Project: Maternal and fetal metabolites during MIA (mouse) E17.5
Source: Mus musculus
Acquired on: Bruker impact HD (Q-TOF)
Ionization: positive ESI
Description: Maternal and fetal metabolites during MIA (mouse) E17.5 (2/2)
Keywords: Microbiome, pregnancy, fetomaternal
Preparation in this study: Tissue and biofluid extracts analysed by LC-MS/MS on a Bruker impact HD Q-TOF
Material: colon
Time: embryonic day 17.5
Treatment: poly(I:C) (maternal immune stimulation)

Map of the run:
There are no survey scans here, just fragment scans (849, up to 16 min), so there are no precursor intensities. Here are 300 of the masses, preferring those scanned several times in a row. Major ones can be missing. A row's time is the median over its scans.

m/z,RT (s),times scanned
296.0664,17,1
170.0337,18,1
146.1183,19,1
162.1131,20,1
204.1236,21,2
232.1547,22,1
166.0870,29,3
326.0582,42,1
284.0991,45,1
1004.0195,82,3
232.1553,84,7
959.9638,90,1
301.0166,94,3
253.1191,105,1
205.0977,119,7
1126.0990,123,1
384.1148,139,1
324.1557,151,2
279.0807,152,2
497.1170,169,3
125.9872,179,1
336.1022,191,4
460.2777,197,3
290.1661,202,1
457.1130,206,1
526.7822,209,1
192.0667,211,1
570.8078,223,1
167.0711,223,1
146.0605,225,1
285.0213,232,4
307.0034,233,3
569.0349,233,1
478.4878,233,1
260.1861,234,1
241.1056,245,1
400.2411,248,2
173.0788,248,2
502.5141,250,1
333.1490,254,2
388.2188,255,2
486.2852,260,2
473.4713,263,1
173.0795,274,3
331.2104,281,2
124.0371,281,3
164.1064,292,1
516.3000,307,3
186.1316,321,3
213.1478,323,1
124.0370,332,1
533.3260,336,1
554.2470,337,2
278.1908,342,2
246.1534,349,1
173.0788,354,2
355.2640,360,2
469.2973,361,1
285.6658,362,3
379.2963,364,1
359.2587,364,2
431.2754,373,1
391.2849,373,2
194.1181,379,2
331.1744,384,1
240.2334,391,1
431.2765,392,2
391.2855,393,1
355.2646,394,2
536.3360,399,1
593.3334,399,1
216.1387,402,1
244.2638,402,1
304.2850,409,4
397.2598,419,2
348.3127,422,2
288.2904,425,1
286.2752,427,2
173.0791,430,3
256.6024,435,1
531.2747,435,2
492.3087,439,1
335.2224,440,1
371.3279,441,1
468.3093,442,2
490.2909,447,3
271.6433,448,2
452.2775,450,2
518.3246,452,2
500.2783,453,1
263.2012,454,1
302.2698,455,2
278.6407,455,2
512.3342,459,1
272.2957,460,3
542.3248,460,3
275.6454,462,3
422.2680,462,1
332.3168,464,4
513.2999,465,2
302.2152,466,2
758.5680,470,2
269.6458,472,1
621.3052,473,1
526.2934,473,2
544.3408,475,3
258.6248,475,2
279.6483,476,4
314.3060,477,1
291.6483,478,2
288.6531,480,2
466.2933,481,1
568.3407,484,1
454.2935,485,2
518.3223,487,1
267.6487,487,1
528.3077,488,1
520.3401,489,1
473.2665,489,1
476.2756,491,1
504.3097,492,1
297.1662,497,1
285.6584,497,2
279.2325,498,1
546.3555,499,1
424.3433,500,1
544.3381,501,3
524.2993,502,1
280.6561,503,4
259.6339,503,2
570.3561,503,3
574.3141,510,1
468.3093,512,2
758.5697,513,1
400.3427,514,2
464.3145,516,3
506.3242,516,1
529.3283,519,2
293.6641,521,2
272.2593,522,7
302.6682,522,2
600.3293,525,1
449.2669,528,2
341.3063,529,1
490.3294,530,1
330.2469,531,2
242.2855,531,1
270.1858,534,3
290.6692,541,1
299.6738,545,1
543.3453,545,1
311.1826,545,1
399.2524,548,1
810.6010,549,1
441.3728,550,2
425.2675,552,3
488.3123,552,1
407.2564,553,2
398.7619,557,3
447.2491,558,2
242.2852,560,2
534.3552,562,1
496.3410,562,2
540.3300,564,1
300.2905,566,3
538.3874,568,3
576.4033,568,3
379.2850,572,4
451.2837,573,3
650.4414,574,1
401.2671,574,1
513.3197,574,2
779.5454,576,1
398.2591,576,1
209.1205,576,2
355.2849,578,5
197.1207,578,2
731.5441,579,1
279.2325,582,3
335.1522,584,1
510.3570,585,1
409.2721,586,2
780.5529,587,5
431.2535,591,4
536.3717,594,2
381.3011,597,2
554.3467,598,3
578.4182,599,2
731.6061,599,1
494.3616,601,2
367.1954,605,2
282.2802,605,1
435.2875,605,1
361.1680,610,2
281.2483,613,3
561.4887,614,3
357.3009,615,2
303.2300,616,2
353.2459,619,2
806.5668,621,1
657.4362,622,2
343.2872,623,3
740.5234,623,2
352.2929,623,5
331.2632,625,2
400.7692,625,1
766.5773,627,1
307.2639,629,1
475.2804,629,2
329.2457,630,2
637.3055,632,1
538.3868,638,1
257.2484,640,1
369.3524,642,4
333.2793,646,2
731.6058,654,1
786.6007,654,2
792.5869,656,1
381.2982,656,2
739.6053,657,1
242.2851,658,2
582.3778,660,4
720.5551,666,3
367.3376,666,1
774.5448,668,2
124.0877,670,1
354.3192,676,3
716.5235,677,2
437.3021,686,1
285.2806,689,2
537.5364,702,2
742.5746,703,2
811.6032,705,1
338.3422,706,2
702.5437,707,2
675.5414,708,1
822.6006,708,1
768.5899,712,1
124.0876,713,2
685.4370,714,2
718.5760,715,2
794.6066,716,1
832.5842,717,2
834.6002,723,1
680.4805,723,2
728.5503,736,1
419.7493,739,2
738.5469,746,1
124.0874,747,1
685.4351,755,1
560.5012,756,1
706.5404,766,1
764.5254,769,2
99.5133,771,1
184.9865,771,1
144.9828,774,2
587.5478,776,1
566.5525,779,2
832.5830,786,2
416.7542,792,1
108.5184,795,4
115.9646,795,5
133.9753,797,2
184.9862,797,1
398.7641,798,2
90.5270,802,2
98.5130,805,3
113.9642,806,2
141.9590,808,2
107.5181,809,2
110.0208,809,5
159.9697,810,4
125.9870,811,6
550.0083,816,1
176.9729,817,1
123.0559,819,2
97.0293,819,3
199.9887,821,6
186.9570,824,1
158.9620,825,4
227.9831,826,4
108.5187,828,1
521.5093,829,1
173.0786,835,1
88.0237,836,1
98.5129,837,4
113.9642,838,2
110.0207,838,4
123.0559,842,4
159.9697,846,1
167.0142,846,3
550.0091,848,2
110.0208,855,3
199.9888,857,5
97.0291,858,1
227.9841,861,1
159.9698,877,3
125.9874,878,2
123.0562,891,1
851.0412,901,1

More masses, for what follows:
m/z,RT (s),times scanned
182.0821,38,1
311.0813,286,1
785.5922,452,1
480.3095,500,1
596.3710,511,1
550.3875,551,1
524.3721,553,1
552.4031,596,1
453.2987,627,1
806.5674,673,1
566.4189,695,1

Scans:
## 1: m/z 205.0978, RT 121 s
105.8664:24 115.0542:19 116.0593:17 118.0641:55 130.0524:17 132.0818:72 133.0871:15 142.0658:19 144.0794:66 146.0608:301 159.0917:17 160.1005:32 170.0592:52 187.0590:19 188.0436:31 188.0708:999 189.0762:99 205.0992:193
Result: Neutral formula C11H12N2O2 ([M+H]+); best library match Tryptophan, SMILES NC(Cc1c[nH]c2ccccc12)C(=O)O. Alternative with the same formula: O=C(O)CNCc1c[nH]c2ccccc12.
Peak formulas, by exact mass: 205.0992: C11H13N2O2+ precursor; 188.0708: C11H10NO2+ (loss of NH3); 159.0917: C10H11N2+ (loss of CH2O2); 146.0608: C9H8NO+ (loss of C2H5NO); 142.0658: C10H8N+ (loss of CH5NO2); 132.0818: C9H10N+ (loss of C2H3NO2)

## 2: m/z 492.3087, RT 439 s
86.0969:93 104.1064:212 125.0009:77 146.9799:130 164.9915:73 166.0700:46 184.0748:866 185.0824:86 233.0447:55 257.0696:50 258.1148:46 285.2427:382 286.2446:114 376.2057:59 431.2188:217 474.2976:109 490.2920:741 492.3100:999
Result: Likely the lipid LPC 16:2 (C24H46NO7P, [M+H]+).
Peak formulas, by exact mass: 492.3100: C24H47NO7P+ precursor; 474.2976: C24H45NO6P+ (loss of H2O); 376.2057: C21H31NO3P+; 285.2427: C17H33O3+; 184.0748: C5H15NO4P+; 125.0009: C2H6O4P+; 104.1064: C5H14NO+; 86.0969: C5H12N+

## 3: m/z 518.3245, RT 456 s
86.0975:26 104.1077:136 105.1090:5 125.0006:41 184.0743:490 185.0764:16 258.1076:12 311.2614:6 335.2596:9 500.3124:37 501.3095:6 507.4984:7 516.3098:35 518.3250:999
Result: Fragments are those of a lysophosphatidylcholine. Mass fits LPC 18:3, C26H48NO7P, as [M+H]+. The chain is known only by its carbons and double bonds.
Peak formulas, by exact mass: 518.3250: C26H49NO7P+ precursor; 184.0743: C5H15NO4P+; 125.0006: C2H6O4P+; 104.1077: C5H14NO+; 86.0975: C5H12N+

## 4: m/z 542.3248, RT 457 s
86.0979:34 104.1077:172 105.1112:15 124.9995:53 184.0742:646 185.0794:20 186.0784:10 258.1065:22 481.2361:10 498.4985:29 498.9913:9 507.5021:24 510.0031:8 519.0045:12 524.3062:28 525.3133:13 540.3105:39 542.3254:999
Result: Fragments are those of a lysophosphatidylcholine. Mass fits LPC 20:5, C28H48NO7P, as [M+H]+. The chain is known only by its carbons and double bonds.
Peak formulas, by exact mass: 542.3254: C28H49NO7P+ precursor; 184.0742: C5H15NO4P+; 124.9995: C2H6O4P+; 104.1077: C5H14NO+

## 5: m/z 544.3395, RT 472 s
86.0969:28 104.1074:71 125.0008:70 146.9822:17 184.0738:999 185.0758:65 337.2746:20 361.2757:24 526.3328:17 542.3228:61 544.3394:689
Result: [M+H]+ of LPC 20:4, C28H50NO7P (rule-based lipid annotation).
Peak formulas, by exact mass: 544.3394: C28H51NO7P+ precursor; 184.0738: C5H15NO4P+; 125.0008: C2H6O4P+; 104.1074: C5H14NO+

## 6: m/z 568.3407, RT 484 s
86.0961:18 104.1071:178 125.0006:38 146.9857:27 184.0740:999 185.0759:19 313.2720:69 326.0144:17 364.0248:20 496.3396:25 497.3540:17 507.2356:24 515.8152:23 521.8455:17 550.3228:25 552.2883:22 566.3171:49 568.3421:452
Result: Likely the lipid LPC 22:6 (C30H50NO7P, [M+H]+). This scan alone may not settle the call.
Peak formulas, by exact mass: 568.3421: C30H51NO7P+ precursor; 184.0740: C5H15NO4P+; 104.1071: C5H14NO+

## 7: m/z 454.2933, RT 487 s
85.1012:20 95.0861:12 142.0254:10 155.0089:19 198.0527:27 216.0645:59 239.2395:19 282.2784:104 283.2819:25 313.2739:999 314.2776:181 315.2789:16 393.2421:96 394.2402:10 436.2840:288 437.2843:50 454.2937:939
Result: [M+H]+ of LPE 16:0, C21H44NO7P (rule-based lipid annotation).
Peak formulas, by exact mass: 454.2937: C21H45NO7P+ precursor; 436.2840: C21H43NO6P+ (loss of H2O); 393.2421: C19H38O6P+ (loss of C2H7NO); 313.2739: C19H37O3+; 216.0645: C5H15NO6P+

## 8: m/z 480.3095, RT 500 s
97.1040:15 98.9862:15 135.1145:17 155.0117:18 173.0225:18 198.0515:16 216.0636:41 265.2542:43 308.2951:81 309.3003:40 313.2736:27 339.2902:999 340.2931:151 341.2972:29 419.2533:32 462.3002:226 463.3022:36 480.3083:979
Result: Fragments are those of a lysophosphatidylethanolamine. Mass fits LPE 18:1, C23H46NO7P, as [M+H]+.
Peak formulas, by exact mass: 480.3083: C23H47NO7P+ precursor; 462.3002: C23H45NO6P+ (loss of H2O); 339.2902: C21H39O3+; 308.2951: C20H38NO+; 265.2542: C18H33O+; 216.0636: C5H15NO6P+

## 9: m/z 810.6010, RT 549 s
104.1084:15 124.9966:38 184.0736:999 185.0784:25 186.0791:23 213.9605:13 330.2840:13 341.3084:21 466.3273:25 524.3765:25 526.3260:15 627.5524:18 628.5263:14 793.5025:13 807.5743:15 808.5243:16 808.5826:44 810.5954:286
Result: PC 38:4, C46H84NO8P, [M+H]+; phosphatidylcholine by its class-specific fragments. Sum composition; the individual chains are not resolved.
Peak formulas, by exact mass: 810.5954: C46H85NO8P+ precursor; 184.0736: C5H15NO4P+

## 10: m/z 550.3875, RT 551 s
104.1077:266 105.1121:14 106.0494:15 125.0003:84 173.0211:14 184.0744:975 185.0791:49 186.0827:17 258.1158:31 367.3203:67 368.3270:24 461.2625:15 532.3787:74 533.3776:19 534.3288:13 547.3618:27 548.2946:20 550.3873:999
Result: [M+H]+ of LPC 20:1, C28H56NO7P (rule-based lipid annotation).
Peak formulas, by exact mass: 550.3873: C28H57NO7P+ precursor; 532.3787: C28H55NO6P+ (loss of H2O); 184.0744: C5H15NO4P+; 125.0003: C2H6O4P+; 104.1077: C5H14NO+

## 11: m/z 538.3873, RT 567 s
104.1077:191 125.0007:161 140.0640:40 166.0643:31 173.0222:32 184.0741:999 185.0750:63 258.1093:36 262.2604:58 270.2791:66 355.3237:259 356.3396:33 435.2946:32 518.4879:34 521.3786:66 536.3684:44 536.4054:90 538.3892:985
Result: [M+H]+ of LPC 19:0, C27H56NO7P (rule-based lipid annotation). The spectrum gives chain length, not branching or attachment site.
Peak formulas, by exact mass: 538.3892: C27H57NO7P+ precursor; 355.3237: C25H41N+•; 270.2791: C17H36NO+; 184.0741: C5H15NO4P+; 125.0007: C2H6O4P+; 104.1077: C5H14NO+

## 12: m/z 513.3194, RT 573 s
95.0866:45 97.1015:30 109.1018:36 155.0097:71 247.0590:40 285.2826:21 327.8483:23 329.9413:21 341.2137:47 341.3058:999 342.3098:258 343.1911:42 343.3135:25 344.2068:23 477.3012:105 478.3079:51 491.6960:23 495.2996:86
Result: [M+H]+ of LPG 18:0, C24H49O9P.
Peak formulas, by exact mass: 341.3058: C21H41O3+; 247.0590: C6H16O8P+; 95.0866: C7H11+

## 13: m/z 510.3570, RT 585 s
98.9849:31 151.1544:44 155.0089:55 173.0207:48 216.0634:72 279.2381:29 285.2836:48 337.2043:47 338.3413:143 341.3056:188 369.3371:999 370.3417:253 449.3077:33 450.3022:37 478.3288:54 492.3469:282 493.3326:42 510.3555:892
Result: LPE 20:0, C25H52NO7P, [M+H]+; lysophosphatidylethanolamine by its class-specific fragments.
Peak formulas, by exact mass: 510.3555: C25H53NO7P+ precursor; 492.3469: C25H51NO6P+ (loss of H2O); 369.3371: C23H45O3+; 341.3056: C21H41O3+; 216.0634: C5H15NO6P+; 173.0207: C3H10O6P+

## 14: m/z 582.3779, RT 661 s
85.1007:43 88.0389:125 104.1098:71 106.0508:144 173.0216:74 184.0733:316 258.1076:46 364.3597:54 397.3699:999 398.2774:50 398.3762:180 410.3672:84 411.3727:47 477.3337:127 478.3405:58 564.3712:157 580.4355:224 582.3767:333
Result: [M+H]+ of LPS 22:0, C28H56NO9P.
Peak formulas, by exact mass: 582.3767: C28H57NO9P+ precursor; 477.3337: C25H50O6P+; 397.3699: C25H49O3+; 364.3597: C24H46NO+; 184.0733: C5H15NO4P+; 173.0216: C3H10O6P+; 106.0508: C3H8NO3+; 88.0389: C3H6NO2+; 85.1007: C6H13+

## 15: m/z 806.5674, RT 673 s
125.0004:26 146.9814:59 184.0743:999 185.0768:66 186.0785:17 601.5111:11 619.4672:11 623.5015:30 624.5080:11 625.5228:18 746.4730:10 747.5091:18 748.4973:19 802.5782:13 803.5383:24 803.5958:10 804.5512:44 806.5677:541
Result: Tentatively the lipid PC 38:6 (C46H80NO8P, [M+H]+). This scan alone may not settle the call.
Peak formulas, by exact mass: 806.5677: C46H81NO8P+ precursor; 184.0743: C5H15NO4P+

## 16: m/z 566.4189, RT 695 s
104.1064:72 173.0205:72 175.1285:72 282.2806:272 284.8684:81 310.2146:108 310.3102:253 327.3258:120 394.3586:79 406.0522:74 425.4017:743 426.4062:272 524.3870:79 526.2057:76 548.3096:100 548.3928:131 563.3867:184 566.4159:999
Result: LPE 24:0, C29H60NO7P, [M+H]+; lysophosphatidylethanolamine by its class-specific fragments.
Peak formulas, by exact mass: 566.4159: C29H61NO7P+ precursor; 425.4017: C27H53O3+; 327.3258: C21H43O2+; 310.2146: C14H33NO4P+; 282.2806: C18H36NO+

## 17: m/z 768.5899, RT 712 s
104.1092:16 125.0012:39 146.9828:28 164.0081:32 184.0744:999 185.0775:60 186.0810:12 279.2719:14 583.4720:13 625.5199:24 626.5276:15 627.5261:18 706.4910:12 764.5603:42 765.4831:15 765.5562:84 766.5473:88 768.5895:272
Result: Likely the lipid PC O-36:4 (C44H82NO7P, [M+H]+). This scan alone may not settle the call.
Peak formulas, by exact mass: 768.5895: C44H83NO7P+ precursor; 184.0744: C5H15NO4P+

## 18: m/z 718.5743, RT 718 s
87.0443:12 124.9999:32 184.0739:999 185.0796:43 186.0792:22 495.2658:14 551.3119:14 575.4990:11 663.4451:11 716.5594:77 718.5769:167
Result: [M+H]+ of PC O-32:1, C40H80NO7P (rule-based lipid annotation).
Peak formulas, by exact mass: 718.5769: C40H81NO7P+ precursor; 184.0739: C5H15NO4P+

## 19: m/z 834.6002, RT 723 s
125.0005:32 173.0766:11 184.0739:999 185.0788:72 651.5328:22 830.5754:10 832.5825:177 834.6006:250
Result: phosphatidylcholine; PC 40:6; C48H84NO8P; [M+H]+. Sum composition; the individual chains are not resolved.
Peak formulas, by exact mass: 834.6006: C48H85NO8P+ precursor; 184.0739: C5H15NO4P+

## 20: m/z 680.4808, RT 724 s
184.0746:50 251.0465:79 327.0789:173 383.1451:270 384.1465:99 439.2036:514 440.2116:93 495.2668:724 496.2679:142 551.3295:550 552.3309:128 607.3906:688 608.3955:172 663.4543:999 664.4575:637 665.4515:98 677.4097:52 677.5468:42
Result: [M+NH4]+ of C42H63O4P, probably Tris(2,4-di-tert-butylphenyl)phosphate, CC(C)(C)c1ccc(OP(=O)(Oc2ccc(C(C)(C)C)cc2C(C)(C)C)Oc2ccc(C(C)(C)C)cc2C(C)(C)C)c(C(C)(C)C)c1. Likely class: Organic phosphoric acids and derivatives.
Peak formulas, by exact mass: 663.4543: C42H64O4P+ (loss of NH3); 551.3295: C34H48O4P+; 495.2668: C30H40O4P+; 439.2036: C26H32O4P+; 327.0789: C18H16O4P+; 251.0465: C12H12O4P+; 184.0746: C5H15NO4P+
Candidates for C42H63O4P [M+NH4]+, with the chance of each: 0.81 Tris(2,4-di-tert-butylphenyl)phosphate, CC(C)(C)c1ccc(OP(=O)(Oc2ccc(C(C)(C)C)cc2C(C)(C)C)Oc2ccc(C(C)(C)C)cc2C(C)(C)C)c(C(C)(C)C)c1; 0.19 not listed

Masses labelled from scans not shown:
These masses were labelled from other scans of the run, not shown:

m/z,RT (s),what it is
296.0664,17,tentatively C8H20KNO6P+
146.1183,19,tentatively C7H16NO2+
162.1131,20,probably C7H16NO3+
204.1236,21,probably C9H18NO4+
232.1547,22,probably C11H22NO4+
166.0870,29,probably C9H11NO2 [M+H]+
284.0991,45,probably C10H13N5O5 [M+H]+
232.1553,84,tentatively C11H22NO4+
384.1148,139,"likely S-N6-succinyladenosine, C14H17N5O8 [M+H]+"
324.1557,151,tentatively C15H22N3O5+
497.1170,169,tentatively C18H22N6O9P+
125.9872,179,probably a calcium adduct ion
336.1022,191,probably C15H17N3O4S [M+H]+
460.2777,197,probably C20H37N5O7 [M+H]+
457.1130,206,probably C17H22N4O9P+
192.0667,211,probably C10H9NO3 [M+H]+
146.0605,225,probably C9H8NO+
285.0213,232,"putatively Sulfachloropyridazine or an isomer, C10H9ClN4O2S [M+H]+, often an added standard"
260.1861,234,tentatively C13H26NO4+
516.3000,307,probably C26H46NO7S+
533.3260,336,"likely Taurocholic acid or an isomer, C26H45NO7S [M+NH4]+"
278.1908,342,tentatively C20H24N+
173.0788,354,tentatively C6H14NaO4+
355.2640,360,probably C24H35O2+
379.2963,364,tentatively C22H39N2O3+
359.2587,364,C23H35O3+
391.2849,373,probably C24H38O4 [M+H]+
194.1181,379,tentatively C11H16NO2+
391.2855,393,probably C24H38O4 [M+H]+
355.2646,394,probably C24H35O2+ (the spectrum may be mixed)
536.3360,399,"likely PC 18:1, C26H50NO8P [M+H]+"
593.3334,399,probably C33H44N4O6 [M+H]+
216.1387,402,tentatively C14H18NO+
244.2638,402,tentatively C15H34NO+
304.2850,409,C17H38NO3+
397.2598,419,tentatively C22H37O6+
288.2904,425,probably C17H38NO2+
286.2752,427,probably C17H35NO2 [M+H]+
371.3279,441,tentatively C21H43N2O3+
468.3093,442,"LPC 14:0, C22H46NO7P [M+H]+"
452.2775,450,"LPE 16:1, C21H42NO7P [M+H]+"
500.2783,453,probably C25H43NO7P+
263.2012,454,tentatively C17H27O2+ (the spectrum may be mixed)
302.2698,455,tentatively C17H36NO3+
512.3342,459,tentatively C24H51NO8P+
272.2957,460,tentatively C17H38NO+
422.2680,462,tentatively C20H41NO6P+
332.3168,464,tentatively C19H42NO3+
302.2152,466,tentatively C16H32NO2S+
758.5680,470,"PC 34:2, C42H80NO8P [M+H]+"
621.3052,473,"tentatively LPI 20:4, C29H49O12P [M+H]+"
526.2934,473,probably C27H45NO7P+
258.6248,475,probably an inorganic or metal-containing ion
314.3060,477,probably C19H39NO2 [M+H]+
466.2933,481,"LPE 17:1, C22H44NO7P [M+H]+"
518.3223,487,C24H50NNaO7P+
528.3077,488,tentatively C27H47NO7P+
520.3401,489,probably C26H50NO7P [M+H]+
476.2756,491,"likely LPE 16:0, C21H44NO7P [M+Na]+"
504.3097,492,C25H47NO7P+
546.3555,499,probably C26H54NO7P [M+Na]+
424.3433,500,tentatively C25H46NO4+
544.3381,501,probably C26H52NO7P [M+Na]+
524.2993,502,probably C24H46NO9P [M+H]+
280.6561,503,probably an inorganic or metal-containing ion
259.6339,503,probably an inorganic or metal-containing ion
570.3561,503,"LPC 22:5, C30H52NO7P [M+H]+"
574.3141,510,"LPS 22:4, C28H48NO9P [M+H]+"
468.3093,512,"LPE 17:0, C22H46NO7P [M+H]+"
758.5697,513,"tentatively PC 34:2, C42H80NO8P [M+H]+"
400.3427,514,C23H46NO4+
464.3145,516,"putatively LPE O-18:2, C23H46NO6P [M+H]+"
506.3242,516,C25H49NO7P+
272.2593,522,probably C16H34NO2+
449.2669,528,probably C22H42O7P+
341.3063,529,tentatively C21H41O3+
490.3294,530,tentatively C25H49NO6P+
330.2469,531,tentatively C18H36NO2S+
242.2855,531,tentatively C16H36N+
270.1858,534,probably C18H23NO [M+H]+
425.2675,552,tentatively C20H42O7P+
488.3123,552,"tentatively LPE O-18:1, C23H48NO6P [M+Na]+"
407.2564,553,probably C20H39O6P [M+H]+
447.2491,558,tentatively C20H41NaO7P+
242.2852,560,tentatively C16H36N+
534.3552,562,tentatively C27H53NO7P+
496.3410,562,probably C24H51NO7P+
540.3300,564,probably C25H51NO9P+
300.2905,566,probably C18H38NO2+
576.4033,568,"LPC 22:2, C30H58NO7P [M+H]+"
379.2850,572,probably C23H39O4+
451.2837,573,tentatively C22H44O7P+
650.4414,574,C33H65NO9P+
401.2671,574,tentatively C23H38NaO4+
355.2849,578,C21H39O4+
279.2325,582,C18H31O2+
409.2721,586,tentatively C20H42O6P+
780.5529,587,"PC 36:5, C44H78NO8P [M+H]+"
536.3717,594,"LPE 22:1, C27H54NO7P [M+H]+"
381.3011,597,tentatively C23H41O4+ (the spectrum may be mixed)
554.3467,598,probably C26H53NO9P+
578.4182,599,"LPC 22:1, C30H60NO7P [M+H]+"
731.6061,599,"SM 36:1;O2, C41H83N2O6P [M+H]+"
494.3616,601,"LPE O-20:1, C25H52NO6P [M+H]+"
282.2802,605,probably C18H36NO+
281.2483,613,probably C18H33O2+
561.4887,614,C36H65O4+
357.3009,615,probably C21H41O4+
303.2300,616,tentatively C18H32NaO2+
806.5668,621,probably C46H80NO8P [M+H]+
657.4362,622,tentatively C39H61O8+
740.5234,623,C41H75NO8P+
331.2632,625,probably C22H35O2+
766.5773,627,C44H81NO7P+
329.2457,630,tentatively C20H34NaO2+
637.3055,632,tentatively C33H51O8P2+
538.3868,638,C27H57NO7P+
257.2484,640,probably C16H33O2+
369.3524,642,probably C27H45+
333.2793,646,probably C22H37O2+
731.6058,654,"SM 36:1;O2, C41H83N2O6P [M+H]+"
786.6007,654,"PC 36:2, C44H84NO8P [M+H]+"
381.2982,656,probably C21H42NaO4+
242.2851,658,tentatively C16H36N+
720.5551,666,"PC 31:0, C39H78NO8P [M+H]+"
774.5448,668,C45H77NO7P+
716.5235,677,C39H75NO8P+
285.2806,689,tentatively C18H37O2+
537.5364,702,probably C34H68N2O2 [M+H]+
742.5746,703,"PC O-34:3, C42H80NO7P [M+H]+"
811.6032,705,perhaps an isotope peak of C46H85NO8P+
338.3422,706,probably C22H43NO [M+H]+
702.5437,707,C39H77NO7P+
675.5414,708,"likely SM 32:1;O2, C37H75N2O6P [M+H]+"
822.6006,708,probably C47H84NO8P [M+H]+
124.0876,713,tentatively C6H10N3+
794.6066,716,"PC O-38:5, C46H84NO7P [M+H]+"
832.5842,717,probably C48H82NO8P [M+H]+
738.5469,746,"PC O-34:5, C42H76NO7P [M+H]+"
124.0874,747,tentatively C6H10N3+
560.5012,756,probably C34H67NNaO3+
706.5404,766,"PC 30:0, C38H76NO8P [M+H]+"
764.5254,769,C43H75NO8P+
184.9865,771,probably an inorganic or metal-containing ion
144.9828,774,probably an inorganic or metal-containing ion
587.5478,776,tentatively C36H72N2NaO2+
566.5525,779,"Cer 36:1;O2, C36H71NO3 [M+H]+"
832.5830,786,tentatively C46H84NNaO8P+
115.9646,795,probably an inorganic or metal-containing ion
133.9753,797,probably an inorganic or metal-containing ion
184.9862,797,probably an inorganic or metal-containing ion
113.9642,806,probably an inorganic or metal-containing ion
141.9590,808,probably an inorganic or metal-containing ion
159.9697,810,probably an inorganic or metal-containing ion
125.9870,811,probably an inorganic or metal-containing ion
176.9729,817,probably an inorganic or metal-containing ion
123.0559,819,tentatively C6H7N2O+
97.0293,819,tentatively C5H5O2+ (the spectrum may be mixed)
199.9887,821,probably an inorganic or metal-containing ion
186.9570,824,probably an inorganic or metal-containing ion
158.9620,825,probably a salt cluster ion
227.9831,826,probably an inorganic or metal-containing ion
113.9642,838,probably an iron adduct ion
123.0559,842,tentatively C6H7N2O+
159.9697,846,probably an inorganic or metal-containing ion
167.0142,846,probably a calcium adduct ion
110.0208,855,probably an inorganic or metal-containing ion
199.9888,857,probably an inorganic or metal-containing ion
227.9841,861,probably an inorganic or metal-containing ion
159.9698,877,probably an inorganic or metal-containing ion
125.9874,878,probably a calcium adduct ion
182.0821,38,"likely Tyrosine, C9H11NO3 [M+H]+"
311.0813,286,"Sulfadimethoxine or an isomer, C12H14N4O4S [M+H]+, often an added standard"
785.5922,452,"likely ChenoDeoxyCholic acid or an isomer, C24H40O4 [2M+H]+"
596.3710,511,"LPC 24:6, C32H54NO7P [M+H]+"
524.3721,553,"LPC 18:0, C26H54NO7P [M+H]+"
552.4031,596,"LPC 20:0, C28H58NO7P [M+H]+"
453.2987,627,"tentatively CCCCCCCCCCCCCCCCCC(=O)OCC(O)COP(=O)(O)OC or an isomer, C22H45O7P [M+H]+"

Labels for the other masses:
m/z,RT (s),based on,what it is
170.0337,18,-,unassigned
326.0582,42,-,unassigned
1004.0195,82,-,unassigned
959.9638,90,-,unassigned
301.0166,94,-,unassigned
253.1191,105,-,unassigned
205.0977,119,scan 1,"putatively Tryptophan or an isomer, C11H12N2O2 [M+H]+"
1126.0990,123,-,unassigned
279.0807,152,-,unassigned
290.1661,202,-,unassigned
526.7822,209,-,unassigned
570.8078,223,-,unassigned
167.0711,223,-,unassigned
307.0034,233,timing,"probably [M+Na]+ of the molecule that gives 285.0213 (putatively Sulfachloropyridazine or an isomer), often an added standard"
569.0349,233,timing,"probably [2M+H]+ of the molecule that gives 285.0213 (putatively Sulfachloropyridazine or an isomer), often an added standard"
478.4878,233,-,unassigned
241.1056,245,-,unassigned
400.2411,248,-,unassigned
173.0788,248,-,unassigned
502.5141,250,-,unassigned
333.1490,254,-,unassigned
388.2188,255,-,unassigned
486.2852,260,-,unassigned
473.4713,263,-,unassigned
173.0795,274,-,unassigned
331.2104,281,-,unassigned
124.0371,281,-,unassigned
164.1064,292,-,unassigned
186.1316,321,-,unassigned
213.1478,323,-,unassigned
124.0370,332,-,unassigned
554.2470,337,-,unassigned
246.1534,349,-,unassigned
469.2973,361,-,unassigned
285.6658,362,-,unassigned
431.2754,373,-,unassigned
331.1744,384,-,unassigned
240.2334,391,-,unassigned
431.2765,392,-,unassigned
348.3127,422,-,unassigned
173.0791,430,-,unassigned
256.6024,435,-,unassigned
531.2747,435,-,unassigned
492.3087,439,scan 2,"likely LPC 16:2, C24H46NO7P [M+H]+"
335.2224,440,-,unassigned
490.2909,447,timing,probably [M+Na]+ of the molecule that gives 468.3093 (LPC 14:0)
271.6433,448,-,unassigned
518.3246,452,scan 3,"LPC 18:3, C26H48NO7P [M+H]+"
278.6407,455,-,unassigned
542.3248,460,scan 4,"LPC 20:5, C28H48NO7P [M+H]+"
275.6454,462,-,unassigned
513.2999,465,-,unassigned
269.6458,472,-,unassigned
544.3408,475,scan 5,"LPC 20:4, C28H50NO7P [M+H]+"
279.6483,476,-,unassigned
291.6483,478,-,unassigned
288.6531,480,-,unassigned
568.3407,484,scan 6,"likely LPC 22:6, C30H50NO7P [M+H]+"
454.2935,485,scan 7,"LPE 16:0, C21H44NO7P [M+H]+"
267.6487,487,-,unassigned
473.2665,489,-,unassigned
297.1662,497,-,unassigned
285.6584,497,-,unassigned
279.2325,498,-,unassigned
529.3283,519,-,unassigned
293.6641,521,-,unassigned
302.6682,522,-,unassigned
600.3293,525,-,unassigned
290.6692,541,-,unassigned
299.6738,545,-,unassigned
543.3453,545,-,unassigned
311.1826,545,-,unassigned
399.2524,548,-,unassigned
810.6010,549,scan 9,"PC 38:4, C46H84NO8P [M+H]+"
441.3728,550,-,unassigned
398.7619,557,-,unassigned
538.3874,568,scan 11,"LPC 19:0, C27H56NO7P [M+H]+"
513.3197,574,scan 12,"LPG 18:0, C24H49O9P [M+H]+"
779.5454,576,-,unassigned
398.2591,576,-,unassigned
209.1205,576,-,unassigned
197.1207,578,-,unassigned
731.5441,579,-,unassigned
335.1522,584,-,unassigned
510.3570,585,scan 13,"LPE 20:0, C25H52NO7P [M+H]+"
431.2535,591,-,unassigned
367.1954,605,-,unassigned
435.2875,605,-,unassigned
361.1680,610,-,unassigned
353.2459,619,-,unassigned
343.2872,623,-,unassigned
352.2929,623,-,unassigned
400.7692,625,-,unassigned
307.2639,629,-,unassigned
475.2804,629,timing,probably [M+Na]+ of the molecule that gives 453.2987 (tentatively CCCCCCCCCCCCCCCCCC(=O)OCC(O)COP(=O)(O)OC or an isomer)
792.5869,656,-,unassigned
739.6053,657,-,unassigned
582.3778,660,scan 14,"LPS 22:0, C28H56NO9P [M+H]+"
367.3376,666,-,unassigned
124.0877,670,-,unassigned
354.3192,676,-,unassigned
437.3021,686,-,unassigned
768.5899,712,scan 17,"likely PC O-36:4, C44H82NO7P [M+H]+"
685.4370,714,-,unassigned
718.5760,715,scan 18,"PC O-32:1, C40H80NO7P [M+H]+"
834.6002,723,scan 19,"PC 40:6, C48H84NO8P [M+H]+"
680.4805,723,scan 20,"likely Tris(2,4-di-tert-butylphenyl)phosphate, C42H63O4P [M+NH4]+, usually a lab contaminant"
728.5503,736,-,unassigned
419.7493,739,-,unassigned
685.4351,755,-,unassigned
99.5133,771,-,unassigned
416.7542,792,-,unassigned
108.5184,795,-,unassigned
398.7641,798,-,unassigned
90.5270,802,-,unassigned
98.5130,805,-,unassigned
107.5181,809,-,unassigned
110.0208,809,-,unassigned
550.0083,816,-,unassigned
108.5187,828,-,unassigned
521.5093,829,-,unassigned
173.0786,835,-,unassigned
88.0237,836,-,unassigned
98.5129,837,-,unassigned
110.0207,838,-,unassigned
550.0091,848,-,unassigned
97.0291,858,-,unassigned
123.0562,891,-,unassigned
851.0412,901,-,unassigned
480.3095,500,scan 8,"LPE 18:1, C23H46NO7P [M+H]+"
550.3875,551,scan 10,"LPC 20:1, C28H56NO7P [M+H]+"
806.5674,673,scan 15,"tentatively PC 38:6, C46H80NO8P [M+H]+"
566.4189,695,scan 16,"LPE 24:0, C29H60NO7P [M+H]+"

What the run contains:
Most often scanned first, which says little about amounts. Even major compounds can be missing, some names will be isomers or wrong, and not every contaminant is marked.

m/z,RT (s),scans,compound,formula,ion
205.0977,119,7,putatively Tryptophan or an isomer,C11H12N2O2,[M+H]+
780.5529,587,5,PC 36:5,C44H78NO8P,[M+H]+
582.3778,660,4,LPS 22:0,C28H56NO9P,[M+H]+
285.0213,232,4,"putatively Sulfachloropyridazine or an isomer, often an added standard",C10H9ClN4O2S,[M+H]+
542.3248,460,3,LPC 20:5,C28H48NO7P,[M+H]+
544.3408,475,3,LPC 20:4,C28H50NO7P,[M+H]+
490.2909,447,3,LPC 14:0,C22H46NO7P,probably [M+Na]+
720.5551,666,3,PC 31:0,C39H78NO8P,[M+H]+
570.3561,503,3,LPC 22:5,C30H52NO7P,[M+H]+
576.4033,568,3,LPC 22:2,C30H58NO7P,[M+H]+
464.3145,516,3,putatively LPE O-18:2,C23H46NO6P,[M+H]+
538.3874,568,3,LPC 19:0,C27H56NO7P,[M+H]+
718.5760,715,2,PC O-32:1,C40H80NO7P,[M+H]+
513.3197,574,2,LPG 18:0,C24H49O9P,[M+H]+
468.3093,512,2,LPE 17:0,C22H46NO7P,[M+H]+
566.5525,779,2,Cer 36:1;O2,C36H71NO3,[M+H]+
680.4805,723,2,"likely Tris(2,4-di-tert-butylphenyl)phosphate, usually a lab contaminant",C42H63O4P,[M+NH4]+
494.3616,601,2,LPE O-20:1,C25H52NO6P,[M+H]+
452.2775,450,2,LPE 16:1,C21H42NO7P,[M+H]+
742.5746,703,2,PC O-34:3,C42H80NO7P,[M+H]+
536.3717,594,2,LPE 22:1,C27H54NO7P,[M+H]+
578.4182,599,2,LPC 22:1,C30H60NO7P,[M+H]+
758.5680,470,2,PC 34:2,C42H80NO8P,[M+H]+
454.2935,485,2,LPE 16:0,C21H44NO7P,[M+H]+
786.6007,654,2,PC 36:2,C44H84NO8P,[M+H]+
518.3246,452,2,LPC 18:3,C26H48NO7P,[M+H]+
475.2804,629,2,tentatively CCCCCCCCCCCCCCCCCC(=O)OCC(O)COP(=O)(O)OC or an isomer,C22H45O7P,probably [M+Na]+
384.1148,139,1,likely S-N6-succinyladenosine,C14H17N5O8,[M+H]+
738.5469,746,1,PC O-34:5,C42H76NO7P,[M+H]+
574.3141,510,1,LPS 22:4,C28H48NO9P,[M+H]+
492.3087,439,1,likely LPC 16:2,C24H46NO7P,[M+H]+
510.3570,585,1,LPE 20:0,C25H52NO7P,[M+H]+
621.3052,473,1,tentatively LPI 20:4,C29H49O12P,[M+H]+
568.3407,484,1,likely LPC 22:6,C30H50NO7P,[M+H]+
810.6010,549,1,PC 38:4,C46H84NO8P,[M+H]+
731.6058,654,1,SM 36:1;O2,C41H83N2O6P,[M+H]+
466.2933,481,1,LPE 17:1,C22H44NO7P,[M+H]+
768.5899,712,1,likely PC O-36:4,C44H82NO7P,[M+H]+
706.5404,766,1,PC 30:0,C38H76NO8P,[M+H]+
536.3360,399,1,likely PC 18:1,C26H50NO8P,[M+H]+
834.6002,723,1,PC 40:6,C48H84NO8P,[M+H]+
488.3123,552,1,tentatively LPE O-18:1,C23H48NO6P,[M+Na]+
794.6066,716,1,PC O-38:5,C46H84NO7P,[M+H]+
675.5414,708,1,likely SM 32:1;O2,C37H75N2O6P,[M+H]+
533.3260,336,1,likely Taurocholic acid or an isomer,C26H45NO7S,[M+NH4]+
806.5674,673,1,tentatively PC 38:6,C46H80NO8P,[M+H]+
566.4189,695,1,LPE 24:0,C29H60NO7P,[M+H]+
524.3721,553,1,LPC 18:0,C26H54NO7P,[M+H]+
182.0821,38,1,likely Tyrosine,C9H11NO3,[M+H]+
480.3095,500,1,LPE 18:1,C23H46NO7P,[M+H]+
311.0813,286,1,"Sulfadimethoxine or an isomer, often an added standard",C12H14N4O4S,[M+H]+
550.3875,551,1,LPC 20:1,C28H56NO7P,[M+H]+
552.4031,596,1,LPC 20:0,C28H58NO7P,[M+H]+
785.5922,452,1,likely ChenoDeoxyCholic acid or an isomer,C24H40O4,[2M+H]+
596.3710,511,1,LPC 24:6,C32H54NO7P,[M+H]+